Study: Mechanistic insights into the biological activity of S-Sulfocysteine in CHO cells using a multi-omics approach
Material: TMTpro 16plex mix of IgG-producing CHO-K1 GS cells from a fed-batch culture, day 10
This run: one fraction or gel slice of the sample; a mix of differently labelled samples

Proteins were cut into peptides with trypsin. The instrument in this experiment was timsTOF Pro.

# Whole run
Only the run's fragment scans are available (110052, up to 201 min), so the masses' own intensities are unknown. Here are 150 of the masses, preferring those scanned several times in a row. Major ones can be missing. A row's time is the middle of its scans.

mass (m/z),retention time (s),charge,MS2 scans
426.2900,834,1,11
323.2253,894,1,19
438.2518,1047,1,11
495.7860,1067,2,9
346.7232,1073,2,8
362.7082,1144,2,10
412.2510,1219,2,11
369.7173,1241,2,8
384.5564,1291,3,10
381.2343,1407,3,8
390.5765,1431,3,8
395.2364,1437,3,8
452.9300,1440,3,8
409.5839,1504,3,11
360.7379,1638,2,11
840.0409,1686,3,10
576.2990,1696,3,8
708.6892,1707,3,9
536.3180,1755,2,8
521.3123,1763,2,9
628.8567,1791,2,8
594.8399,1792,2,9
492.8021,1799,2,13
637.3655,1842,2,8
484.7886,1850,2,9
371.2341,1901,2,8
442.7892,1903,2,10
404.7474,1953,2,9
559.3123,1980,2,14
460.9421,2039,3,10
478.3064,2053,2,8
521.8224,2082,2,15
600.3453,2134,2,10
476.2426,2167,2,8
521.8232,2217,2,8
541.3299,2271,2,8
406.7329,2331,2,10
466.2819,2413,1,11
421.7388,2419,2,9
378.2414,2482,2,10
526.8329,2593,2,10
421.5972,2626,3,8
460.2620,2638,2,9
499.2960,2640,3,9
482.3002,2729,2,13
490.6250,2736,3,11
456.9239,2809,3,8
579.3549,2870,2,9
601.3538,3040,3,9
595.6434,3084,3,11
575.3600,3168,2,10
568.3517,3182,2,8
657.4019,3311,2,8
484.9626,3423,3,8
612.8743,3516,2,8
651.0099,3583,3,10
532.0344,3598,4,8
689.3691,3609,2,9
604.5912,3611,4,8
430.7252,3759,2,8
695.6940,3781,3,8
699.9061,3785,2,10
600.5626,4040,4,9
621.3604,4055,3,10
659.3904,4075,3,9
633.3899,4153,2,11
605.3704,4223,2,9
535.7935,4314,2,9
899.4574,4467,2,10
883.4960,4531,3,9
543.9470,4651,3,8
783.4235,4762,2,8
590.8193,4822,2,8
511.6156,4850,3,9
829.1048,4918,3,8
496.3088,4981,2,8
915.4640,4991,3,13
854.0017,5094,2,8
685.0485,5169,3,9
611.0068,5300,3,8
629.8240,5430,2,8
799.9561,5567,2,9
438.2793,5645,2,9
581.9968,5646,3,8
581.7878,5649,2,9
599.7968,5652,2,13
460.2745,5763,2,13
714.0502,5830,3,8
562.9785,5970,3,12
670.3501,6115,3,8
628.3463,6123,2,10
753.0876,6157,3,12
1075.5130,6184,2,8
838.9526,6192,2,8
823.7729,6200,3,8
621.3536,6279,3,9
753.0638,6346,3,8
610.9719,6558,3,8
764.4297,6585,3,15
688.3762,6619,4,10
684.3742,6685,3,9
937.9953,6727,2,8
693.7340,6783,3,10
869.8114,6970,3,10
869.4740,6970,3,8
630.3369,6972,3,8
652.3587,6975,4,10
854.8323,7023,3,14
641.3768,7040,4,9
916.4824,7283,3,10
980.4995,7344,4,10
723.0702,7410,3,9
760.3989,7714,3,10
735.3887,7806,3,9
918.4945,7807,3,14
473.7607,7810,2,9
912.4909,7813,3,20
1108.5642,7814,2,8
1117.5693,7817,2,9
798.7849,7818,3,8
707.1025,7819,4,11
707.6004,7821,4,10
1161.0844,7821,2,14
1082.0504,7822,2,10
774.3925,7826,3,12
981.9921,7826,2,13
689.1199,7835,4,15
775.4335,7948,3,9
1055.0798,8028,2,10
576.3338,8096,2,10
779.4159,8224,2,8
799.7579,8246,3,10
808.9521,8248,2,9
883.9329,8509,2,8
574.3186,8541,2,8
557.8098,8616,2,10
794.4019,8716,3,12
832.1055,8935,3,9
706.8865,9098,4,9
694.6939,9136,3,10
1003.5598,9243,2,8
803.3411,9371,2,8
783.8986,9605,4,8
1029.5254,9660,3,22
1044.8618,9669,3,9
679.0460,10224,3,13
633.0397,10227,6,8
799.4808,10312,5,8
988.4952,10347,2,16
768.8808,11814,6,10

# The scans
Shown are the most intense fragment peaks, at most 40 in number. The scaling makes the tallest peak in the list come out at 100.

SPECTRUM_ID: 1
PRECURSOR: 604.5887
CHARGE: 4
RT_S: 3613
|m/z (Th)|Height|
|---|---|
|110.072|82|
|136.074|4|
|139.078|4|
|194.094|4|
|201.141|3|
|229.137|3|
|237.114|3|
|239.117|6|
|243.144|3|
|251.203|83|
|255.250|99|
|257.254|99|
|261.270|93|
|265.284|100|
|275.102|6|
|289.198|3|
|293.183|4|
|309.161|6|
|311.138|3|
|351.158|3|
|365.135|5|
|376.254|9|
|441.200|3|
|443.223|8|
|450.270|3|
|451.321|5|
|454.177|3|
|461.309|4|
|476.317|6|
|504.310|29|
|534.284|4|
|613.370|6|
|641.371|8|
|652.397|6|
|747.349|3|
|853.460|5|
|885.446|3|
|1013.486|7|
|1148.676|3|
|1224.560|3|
Top hit: [+304.2071]-AQHEDQVEQYK[+304.2071]K[+304.2071] - very high
Assigned peaks:
  451.321 y1
  652.397 y5++
  376.254 b1
  504.310 b2
  641.371 b3
  885.446 b5
  443.223 b5++
  476.317 a2
  613.370 a3
  110.072 immonium H
  136.074 immonium Y

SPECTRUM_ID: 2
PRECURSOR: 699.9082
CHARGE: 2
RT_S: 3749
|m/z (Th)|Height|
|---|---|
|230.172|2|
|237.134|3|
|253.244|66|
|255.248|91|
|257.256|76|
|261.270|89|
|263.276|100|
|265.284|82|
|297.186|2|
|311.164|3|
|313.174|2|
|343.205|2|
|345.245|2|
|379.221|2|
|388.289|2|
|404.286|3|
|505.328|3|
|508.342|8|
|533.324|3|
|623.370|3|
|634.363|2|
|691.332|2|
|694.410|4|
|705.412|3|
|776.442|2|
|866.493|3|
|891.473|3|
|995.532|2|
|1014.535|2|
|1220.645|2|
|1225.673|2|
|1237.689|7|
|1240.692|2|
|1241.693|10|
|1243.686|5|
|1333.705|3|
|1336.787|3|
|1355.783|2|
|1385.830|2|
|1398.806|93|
Top hit: [+304.2071]-VETAADGK[+304.2071] - high
Assigned peaks:
  508.342 y2
  623.370 y3
  694.410 y4
  866.493 y6
  995.532 y7
  404.286 b1
  533.324 b2
  634.363 b3
  705.412 b4
  776.442 b5
  891.473 b6
  505.328 a2
  1398.806 prec

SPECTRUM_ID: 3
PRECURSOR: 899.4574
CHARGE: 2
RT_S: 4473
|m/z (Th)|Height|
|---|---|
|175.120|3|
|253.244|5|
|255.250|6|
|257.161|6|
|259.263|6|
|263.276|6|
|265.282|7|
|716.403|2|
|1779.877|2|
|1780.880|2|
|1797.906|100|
Top hit: [+304.2071]-FNSANEDNVTQVR - low
Assigned peaks:
  175.120 y1
  716.403 y6
  257.161 y2-NH3
  1797.906 prec

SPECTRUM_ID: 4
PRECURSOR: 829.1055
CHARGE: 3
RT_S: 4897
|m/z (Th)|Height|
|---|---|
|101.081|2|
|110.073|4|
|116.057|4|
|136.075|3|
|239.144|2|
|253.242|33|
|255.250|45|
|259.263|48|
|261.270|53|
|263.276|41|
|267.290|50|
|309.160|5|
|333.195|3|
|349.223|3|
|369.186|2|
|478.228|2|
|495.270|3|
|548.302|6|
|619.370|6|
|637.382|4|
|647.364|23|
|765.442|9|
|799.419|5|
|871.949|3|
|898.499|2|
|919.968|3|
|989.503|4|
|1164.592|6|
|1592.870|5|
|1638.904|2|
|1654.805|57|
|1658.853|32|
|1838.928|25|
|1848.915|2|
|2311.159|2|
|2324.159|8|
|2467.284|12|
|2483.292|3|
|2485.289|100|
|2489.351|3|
Top hit: [+304.2071]-ENVPPGPEVC[+57.0215]ISHQEGK[+304.2071] - high
Assigned peaks:
  637.382 y3
  765.442 y4
  495.270 y6++
  1838.928 y14
  919.968 y14++
  548.302 b2
  647.364 b3
  898.499 b6
  1848.915 b14
  989.503 b15++
  619.370 a3
  2485.289 prec
  110.073 immonium H

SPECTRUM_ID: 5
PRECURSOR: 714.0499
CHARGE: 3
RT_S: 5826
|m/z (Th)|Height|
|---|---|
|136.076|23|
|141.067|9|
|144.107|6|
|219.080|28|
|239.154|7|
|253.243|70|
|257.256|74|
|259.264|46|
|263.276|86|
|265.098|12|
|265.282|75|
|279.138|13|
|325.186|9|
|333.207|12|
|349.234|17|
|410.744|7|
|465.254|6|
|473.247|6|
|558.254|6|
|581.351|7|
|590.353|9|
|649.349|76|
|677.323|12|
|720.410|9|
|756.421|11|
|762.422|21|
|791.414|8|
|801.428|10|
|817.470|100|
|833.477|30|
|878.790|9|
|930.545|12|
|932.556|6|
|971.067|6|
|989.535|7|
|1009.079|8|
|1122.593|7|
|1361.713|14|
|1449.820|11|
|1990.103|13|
Top hit: [+304.2071]-AASDIAM[+15.9949]TELPPTHPIR - high
Assigned peaks:
  720.410 y6
  817.470 y7
  930.545 y8
  649.349 b4
  762.422 b5
  833.477 b6
  1361.713 y12-NH3

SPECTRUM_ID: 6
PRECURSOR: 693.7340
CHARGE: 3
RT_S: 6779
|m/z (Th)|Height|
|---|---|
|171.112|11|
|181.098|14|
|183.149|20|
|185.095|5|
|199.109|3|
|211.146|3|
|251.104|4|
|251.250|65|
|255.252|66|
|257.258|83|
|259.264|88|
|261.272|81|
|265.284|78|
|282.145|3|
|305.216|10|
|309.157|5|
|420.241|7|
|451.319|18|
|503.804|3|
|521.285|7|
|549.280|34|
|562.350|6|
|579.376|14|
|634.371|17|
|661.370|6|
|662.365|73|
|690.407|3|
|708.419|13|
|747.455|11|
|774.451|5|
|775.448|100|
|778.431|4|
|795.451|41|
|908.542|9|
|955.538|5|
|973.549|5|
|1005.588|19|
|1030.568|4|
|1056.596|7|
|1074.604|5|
Top hit: [+304.2071]-DEILPTTPISEQK[+304.2071] - very high
Assigned peaks:
  451.319 y1
  579.376 y2
  708.419 y3
  795.451 y4
  908.542 y5
  1005.588 y6
  420.241 b1
  549.280 b2
  662.365 b3
  775.448 b4
  973.549 b6
  1074.604 b7
  562.350 y2-NH3
  690.407 y3-H2O
  778.431 y4-NH3
  955.538 b6-H2O
  1056.596 b7-H2O
  521.285 a2
  634.371 a3
  747.455 a4
  171.112 int PT-CO
  181.098 int PT-H2O
  199.109 int PT
  305.216 intact tag

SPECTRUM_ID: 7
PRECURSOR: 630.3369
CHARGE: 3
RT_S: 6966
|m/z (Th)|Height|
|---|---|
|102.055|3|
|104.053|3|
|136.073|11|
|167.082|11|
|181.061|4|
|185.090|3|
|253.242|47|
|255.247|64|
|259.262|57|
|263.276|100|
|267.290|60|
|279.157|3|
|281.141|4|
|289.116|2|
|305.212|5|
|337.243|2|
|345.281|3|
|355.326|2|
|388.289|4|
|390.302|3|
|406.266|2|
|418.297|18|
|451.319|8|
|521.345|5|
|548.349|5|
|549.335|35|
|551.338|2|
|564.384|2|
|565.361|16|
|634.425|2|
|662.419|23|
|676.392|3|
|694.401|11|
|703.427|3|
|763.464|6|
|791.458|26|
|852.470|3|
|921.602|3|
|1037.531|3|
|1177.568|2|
Top hit: [+304.2071]-LMIEMDGTENK[+304.2071] - very high
Assigned peaks:
  451.319 y1
  565.361 y2
  694.401 y3
  852.470 y5
  418.297 b1
  549.335 b2
  662.419 b3
  791.458 b4
  1037.531 b6
  676.392 y3-H2O
  390.302 a1
  521.345 a2
  634.425 a3
  763.464 a4
  102.055 immonium E
  104.053 immonium M
  305.212 intact tag

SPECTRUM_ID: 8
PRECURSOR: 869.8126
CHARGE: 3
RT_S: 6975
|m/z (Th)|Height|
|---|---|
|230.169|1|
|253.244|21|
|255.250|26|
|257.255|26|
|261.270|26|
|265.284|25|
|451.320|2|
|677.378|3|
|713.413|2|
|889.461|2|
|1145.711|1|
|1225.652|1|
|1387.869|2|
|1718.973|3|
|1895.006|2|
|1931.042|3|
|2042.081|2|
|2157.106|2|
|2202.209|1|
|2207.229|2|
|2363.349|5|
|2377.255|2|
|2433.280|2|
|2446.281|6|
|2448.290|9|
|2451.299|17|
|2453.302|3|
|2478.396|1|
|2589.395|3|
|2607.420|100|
Top hit: [+42.0106]-SDK[+304.2071]PDMAEIEK[+304.2071]FDK[+304.2071] - high
Assigned peaks:
  451.320 y1
  713.413 y3
  1145.711 y4
  1718.973 y9
  1931.042 y11
  2363.349 y12
  2478.396 y13
  677.378 b3
  889.461 b5
  1895.006 b11
  2042.081 b12
  2157.106 b13
  2607.420 prec

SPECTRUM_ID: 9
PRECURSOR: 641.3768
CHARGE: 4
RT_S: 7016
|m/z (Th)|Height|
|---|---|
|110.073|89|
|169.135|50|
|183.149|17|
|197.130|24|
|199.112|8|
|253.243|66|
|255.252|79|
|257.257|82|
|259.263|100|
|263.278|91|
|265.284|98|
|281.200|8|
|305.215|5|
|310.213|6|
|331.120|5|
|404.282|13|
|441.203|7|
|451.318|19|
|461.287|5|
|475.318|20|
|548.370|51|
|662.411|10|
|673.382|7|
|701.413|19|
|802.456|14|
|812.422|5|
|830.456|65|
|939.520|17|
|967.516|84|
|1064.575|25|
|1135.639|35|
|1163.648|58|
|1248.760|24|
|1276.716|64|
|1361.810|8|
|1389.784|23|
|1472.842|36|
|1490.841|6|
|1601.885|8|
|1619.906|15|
Top hit: [+304.2071]-VAPEEHPVLLTEAPLNPK[+304.2071] - very high
Assigned peaks:
  451.318 y1
  548.370 y2
  662.411 y3
  404.282 b1
  475.318 b2
  701.413 b4
  830.456 b5
  967.516 b6
  1064.575 b7
  1163.648 b8
  1276.716 b9
  1389.784 b10
  1490.841 b11
  1619.906 b12
  1472.842 b11-H2O
  1601.885 b12-H2O
  802.456 a5
  939.520 a6
  1135.639 a8
  1361.810 a10
  310.213 int PVL
  110.073 immonium H
  305.215 intact tag

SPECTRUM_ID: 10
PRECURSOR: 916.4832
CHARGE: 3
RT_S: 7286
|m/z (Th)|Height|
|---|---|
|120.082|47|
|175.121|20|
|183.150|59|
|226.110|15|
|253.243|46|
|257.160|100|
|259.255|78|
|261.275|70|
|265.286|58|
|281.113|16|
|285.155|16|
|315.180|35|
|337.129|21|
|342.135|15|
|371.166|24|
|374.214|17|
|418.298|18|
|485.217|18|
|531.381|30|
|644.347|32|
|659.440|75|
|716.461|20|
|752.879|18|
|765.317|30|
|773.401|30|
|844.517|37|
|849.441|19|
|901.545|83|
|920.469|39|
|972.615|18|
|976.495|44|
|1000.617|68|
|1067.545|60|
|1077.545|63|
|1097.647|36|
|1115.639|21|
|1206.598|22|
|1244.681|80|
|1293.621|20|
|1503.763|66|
Top hit: [+304.2071]-IIQGQGVDEPLSETGFQQAAAAGR - very high
Assigned peaks:
  175.121 y1
  374.214 y4
  644.347 y7
  976.495 y10
  1077.545 y11
  1206.598 y12
  1293.621 y13
  1503.763 y15
  418.298 b1
  531.381 b2
  659.440 b3
  716.461 b4
  844.517 b5
  901.545 b6
  1000.617 b7
  1115.639 b8
  1244.681 b9
  972.615 a7
  285.155 int QGV
  371.166 int QGQG
  120.082 immonium F

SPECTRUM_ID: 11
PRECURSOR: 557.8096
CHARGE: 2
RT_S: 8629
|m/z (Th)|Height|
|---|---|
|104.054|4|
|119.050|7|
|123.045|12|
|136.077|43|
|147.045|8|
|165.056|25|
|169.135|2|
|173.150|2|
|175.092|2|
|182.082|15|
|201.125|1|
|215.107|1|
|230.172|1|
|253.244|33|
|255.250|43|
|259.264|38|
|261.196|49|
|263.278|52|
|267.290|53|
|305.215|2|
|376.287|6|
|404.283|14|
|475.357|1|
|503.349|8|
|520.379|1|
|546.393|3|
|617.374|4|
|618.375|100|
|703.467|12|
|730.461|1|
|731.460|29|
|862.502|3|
Top hit: [+304.2071]-VVDLMAY - very high
Assigned peaks:
  182.082 y1
  404.283 b1
  503.349 b2
  618.375 b3
  731.460 b4
  862.502 b5
  376.287 a1
  475.357 a2
  703.467 a4
  104.054 immonium M
  136.077 immonium Y
  305.215 intact tag

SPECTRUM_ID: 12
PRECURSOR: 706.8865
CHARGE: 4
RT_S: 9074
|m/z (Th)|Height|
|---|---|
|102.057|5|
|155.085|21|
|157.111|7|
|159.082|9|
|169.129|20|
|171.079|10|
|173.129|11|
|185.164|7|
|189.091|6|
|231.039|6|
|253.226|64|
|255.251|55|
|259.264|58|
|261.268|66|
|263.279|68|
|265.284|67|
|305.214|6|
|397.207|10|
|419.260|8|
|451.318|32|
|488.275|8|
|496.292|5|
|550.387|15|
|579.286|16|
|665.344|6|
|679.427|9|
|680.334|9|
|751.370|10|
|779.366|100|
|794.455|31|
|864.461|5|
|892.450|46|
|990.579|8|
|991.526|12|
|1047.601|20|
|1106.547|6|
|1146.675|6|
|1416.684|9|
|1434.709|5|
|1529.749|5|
Top hit: [+304.2071]-GGC[+57.0215]EAIVDTGTSLLVGPVDEVK[+304.2071] - very high
Assigned peaks:
  451.318 y1
  550.387 y2
  679.427 y3
  794.455 y4
  990.579 y6
  1047.601 y7
  1146.675 y8
  419.260 b2
  579.286 b3
  779.366 b5
  892.450 b6
  991.526 b7
  1106.547 b8
  751.370 a5
  864.461 a6
  305.214 intact tag

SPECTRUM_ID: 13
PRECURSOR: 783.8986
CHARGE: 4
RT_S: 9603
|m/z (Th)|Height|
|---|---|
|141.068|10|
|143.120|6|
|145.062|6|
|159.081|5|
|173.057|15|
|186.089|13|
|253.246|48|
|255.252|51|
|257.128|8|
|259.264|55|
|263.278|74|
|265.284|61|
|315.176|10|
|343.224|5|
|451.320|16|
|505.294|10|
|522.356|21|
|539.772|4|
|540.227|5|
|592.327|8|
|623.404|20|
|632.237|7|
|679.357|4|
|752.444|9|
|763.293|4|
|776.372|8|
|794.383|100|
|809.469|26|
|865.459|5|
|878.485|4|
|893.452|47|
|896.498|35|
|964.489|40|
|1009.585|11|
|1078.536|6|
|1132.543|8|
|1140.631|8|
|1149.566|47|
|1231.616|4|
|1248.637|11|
Top hit: [+304.2071]-AESSDVANAVLDGADC[+57.0215]IMLSGETAK[+304.2071] - very high
Assigned peaks:
  451.320 y1
  522.356 y2
  623.404 y3
  752.444 y4
  809.469 y5
  896.498 y6
  1009.585 y7
  1140.631 y8
  505.294 b2
  592.327 b3
  679.357 b4
  794.383 b5
  893.452 b6
  964.489 b7
  1078.536 b8
  1149.566 b9
  1248.637 b10
  878.485 y6-H2O
  776.372 b5-H2O
  1132.543 b9-NH3
  1231.616 b10-NH3
  865.459 a6
  145.062 int SG
  173.057 int DG
  186.089 int AN

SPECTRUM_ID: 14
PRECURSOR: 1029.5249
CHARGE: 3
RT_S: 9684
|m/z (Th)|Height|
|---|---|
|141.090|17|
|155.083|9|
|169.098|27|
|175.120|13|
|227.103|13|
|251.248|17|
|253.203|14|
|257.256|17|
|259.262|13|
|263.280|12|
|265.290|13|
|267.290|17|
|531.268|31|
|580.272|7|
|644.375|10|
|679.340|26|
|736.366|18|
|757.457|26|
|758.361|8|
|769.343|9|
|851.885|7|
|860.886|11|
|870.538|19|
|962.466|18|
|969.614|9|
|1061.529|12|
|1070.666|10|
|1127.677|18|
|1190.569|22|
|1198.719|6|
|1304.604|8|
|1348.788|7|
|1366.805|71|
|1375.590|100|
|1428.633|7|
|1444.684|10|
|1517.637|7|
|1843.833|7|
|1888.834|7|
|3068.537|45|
Top hit: [+304.2071]-DC[+57.0215]VGPEVENAC[+57.0215]ANPAAGTVILLENLR - very high
Assigned peaks:
  175.120 y1
  644.375 y5
  757.457 y6
  870.538 y7
  969.614 y8
  1070.666 y9
  1127.677 y10
  1198.719 y11
  1366.805 y13
  580.272 b2
  679.340 b3
  736.366 b4
  962.466 b6
  1061.529 b7
  1190.569 b8
  1304.604 b9
  1888.834 b15
  1348.788 y13-H2O
  155.083 int GP
  169.098 int PA
  227.103 int PE

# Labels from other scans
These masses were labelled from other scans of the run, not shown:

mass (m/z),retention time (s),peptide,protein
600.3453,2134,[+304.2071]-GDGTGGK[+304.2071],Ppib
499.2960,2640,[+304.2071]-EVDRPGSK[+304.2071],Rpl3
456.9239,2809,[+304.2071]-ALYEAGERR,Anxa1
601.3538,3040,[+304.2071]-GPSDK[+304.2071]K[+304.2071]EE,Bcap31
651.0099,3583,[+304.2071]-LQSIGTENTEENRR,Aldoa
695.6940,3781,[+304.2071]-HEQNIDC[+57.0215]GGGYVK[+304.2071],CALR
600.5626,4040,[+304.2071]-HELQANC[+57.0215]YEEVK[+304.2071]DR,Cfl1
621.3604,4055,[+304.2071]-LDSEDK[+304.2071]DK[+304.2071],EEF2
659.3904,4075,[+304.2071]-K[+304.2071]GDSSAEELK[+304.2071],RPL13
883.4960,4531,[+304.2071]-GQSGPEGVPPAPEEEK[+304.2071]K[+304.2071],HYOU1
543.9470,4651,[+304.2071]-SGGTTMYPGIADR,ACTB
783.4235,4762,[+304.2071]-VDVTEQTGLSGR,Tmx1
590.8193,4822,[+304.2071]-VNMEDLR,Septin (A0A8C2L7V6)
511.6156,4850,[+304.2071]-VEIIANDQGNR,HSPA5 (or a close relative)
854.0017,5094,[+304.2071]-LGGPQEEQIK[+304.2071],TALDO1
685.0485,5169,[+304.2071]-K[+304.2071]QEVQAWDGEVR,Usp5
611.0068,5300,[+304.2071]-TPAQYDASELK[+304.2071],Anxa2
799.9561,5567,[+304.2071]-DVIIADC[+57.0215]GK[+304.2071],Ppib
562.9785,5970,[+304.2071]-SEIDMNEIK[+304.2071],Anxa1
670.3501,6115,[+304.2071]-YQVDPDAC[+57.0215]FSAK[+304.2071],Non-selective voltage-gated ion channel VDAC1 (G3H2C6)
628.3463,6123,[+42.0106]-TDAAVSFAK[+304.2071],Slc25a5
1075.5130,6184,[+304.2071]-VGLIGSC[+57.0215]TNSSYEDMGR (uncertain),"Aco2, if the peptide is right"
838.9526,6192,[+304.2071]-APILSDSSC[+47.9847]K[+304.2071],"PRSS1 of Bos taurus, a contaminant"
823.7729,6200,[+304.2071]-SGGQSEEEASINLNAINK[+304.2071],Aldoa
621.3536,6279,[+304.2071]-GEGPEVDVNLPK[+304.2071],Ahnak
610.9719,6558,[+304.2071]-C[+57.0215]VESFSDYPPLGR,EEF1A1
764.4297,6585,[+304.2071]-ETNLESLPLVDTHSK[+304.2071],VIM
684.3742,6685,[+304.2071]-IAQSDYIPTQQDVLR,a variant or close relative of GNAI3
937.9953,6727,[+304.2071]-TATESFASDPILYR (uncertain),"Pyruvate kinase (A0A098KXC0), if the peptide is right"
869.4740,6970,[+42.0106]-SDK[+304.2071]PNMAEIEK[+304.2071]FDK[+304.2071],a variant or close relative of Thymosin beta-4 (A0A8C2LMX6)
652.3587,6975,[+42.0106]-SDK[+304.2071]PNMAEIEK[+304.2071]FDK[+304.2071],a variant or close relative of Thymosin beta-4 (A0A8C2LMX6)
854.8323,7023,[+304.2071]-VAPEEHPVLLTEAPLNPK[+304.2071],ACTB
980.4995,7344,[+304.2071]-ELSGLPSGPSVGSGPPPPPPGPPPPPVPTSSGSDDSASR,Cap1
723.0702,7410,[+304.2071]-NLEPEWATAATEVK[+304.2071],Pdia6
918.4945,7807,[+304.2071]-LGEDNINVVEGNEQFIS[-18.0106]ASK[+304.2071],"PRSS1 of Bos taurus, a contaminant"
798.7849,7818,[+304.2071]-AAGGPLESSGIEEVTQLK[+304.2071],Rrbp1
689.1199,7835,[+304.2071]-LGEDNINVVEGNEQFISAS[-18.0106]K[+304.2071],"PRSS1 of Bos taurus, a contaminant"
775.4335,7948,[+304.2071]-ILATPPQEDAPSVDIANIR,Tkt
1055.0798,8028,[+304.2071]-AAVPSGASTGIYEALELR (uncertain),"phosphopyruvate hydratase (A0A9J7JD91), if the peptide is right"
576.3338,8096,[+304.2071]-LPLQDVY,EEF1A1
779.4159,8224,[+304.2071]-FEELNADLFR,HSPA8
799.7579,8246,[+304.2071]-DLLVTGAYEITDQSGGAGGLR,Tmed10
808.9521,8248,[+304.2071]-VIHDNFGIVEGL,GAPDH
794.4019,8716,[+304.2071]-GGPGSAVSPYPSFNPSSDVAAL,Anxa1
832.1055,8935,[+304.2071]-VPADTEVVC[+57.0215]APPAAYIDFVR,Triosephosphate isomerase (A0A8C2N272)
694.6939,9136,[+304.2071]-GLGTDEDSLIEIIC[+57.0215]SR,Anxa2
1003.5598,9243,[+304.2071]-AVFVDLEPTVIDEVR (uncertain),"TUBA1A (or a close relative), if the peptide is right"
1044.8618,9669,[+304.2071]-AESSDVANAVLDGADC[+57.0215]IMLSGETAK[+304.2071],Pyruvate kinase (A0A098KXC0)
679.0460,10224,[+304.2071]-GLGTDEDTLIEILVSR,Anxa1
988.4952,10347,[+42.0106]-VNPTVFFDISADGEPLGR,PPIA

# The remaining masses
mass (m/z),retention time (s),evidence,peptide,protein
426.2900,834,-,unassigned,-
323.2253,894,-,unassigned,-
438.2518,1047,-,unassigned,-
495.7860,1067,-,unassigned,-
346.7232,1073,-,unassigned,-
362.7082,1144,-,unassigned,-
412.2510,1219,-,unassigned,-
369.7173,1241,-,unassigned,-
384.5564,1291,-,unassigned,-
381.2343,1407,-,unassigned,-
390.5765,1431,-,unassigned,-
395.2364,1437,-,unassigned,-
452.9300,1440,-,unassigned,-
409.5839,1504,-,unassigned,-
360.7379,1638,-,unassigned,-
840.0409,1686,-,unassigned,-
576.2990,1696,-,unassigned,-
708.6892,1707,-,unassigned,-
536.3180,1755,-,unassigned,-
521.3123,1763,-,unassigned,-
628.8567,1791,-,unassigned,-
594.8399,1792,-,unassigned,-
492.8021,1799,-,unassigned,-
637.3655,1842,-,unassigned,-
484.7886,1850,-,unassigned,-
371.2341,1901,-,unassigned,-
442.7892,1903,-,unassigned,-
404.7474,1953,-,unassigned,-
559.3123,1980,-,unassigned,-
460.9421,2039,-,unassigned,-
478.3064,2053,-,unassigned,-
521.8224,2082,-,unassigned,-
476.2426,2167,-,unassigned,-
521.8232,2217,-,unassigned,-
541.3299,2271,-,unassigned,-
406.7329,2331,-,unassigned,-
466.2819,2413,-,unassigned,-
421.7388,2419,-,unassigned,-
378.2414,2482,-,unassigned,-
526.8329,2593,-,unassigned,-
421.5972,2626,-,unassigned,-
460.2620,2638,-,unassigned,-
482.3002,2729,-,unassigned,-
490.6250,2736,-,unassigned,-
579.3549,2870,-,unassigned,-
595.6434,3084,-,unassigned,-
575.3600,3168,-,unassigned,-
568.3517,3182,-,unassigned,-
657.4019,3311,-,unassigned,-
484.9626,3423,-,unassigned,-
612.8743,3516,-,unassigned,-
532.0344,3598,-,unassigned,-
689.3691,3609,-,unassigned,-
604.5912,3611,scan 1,[+304.2071]-AQHEDQVEQYK[+304.2071]K[+304.2071],Lmna
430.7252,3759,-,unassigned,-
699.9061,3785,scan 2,[+304.2071]-VETAADGK[+304.2071],General transcription factor IIE subunit 1 (A0A061I3D1)
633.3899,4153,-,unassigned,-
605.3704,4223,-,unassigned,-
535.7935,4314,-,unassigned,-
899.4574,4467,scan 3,[+304.2071]-FNSANEDNVTQVR (uncertain),"Cat, if the peptide is right"
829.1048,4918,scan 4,[+304.2071]-ENVPPGPEVC[+57.0215]ISHQEGK[+304.2071],Lima1
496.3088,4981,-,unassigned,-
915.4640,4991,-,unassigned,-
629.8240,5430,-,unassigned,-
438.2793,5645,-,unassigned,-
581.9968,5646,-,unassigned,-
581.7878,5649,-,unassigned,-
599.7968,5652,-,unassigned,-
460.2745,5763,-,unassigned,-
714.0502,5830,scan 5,[+304.2071]-AASDIAM[+15.9949]TELPPTHPIR,14-3-3 protein epsilon (A0A8C2LRM9)
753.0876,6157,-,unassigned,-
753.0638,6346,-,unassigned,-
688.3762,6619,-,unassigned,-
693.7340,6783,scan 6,[+304.2071]-DEILPTTPISEQK[+304.2071],Rps3
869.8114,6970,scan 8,[+42.0106]-SDK[+304.2071]PDMAEIEK[+304.2071]FDK[+304.2071],Thymosin beta-4 (A0A8C2LMX6)
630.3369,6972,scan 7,[+304.2071]-LMIEMDGTENK[+304.2071],phosphopyruvate hydratase (A0A9J7JD91)
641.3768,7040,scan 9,[+304.2071]-VAPEEHPVLLTEAPLNPK[+304.2071],ACTB
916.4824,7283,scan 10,[+304.2071]-IIQGQGVDEPLSETGFQQAAAAGR,Tigar
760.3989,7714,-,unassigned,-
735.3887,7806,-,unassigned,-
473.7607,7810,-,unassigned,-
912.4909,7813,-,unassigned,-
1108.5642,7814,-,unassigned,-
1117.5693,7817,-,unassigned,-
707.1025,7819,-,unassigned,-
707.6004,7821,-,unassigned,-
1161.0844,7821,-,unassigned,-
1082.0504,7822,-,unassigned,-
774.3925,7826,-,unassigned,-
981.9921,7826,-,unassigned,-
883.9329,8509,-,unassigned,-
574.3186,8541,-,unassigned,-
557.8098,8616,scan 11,[+304.2071]-VVDLMAY,GAPDH
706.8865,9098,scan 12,[+304.2071]-GGC[+57.0215]EAIVDTGTSLLVGPVDEVK[+304.2071],Ctsd
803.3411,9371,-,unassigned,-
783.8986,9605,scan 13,[+304.2071]-AESSDVANAVLDGADC[+57.0215]IMLSGETAK[+304.2071],Pyruvate kinase (A0A098KXC0)
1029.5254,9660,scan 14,[+304.2071]-DC[+57.0215]VGPEVENAC[+57.0215]ANPAAGTVILLENLR,PGK1
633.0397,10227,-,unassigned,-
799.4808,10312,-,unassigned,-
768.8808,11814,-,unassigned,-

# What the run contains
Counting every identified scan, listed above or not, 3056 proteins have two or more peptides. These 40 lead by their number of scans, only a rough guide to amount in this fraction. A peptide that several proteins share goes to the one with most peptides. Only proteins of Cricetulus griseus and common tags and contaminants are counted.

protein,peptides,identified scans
"Serine protease 1 (PRSS1, P00760, Bos taurus), a common contaminant",25,1190
"Plectin (PLEC, Q9JI55)",149,323
"Pyruvate kinase (H671_4g13041, A0A098KXC0)",58,313
"Neuroblast differentiation-associated protein AHNAK isoform X20 (Ahnak, A0A9J7GVT0)",140,303
"Tubulin beta-5 chain (TUBB5, P69893)",46,274
"Actin, cytoplasmic 1 (ACTB, P48975)",66,258
"Endoplasmic reticulum chaperone BiP (HSPA5, G3I8R9)",50,224
"phosphopyruvate hydratase (LOC113830659, A0A9J7JD91)",21,215
"Elongation factor 1-alpha 1 (EEF1A1, P62629)",45,192
"Annexin (Anxa1, G3I5L3)",35,189
"Myosin-9 (Myh9, A0A3L7I2J9)",59,165
"Endoplasmin (Hsp90b1, G3HQM6)",45,159
"Vimentin (VIM, P48670)",47,154
"Heat shock cognate 71 kDa protein (HSPA8, P19378)",36,151
"Ribosome-binding protein 1 (Rrbp1, A0A9J7G634)",62,140
"Fructose-bisphosphate aldolase (Aldoa, A0A061IB69)",37,140
"Heat shock protein 90 alpha (cytosolic), class B member 1 (LOC100754792, A0A8C2MUK8)",37,135
"Tubulin alpha-1A chain (TUBA1A, P68362)",34,127
"Glyceraldehyde-3-phosphate dehydrogenase (GAPDH, P17244)",34,121
Protein disulfide-isomerase (A0A8C2LPG3),29,120
"Histone H4 (I79_012827, G3HPV6)",26,119
"Elongation factor 2 (EEF2, P09445)",42,117
"Cytoplasmic dynein 1 heavy chain 1 (Dync1h1, A0A8C2QIZ6)",62,115
"Protein disulfide-isomerase (P4HB, Q8R4U2)",32,115
"Annexin (Anxa2, A0A8C2QG32)",27,113
"14-3-3 protein epsilon (LOC100753603, A0A8C2LRM9)",16,107
"Filamin, alpha (Flna, A0A8C2LZW1)",57,104
"Peptidyl-prolyl cis-trans isomerase A (PPIA, P14851)",17,97
"Phosphoglycerate kinase 1 (PGK1, P50310)",25,95
"Glutathione S-transferase Mu 4 (H671_1g2857, A0A061IJC4)",20,94
"Clathrin heavy chain (Cltc, A0A9J7GCS2)",35,92
"Fatty acid synthase (Fasn, G3GXD7)",42,89
"Cofilin 1, non-muscle (Cfl1, G3IDM2)",20,88
"Protein disulfide-isomerase A6 (Pdia6, A0A8C2MCQ6)",30,84
"Hypoxia up-regulated protein 1 (HYOU1, Q60432)",31,82
"Prelamin-A/C (Lmna, A0A9J7J7R1)",30,81
Thymosin beta-4 (A0A8C2LMX6),7,80
"Moesin (Msn, A0A8C2N5H4)",32,79
"small monomeric GTPase (Rab1a, A0A3L7IMK5)",19,77
"Dolichyl-diphosphooligosaccharide--protein glycosyltransferase subunit 1 (Rpn1, G3HID0)",26,76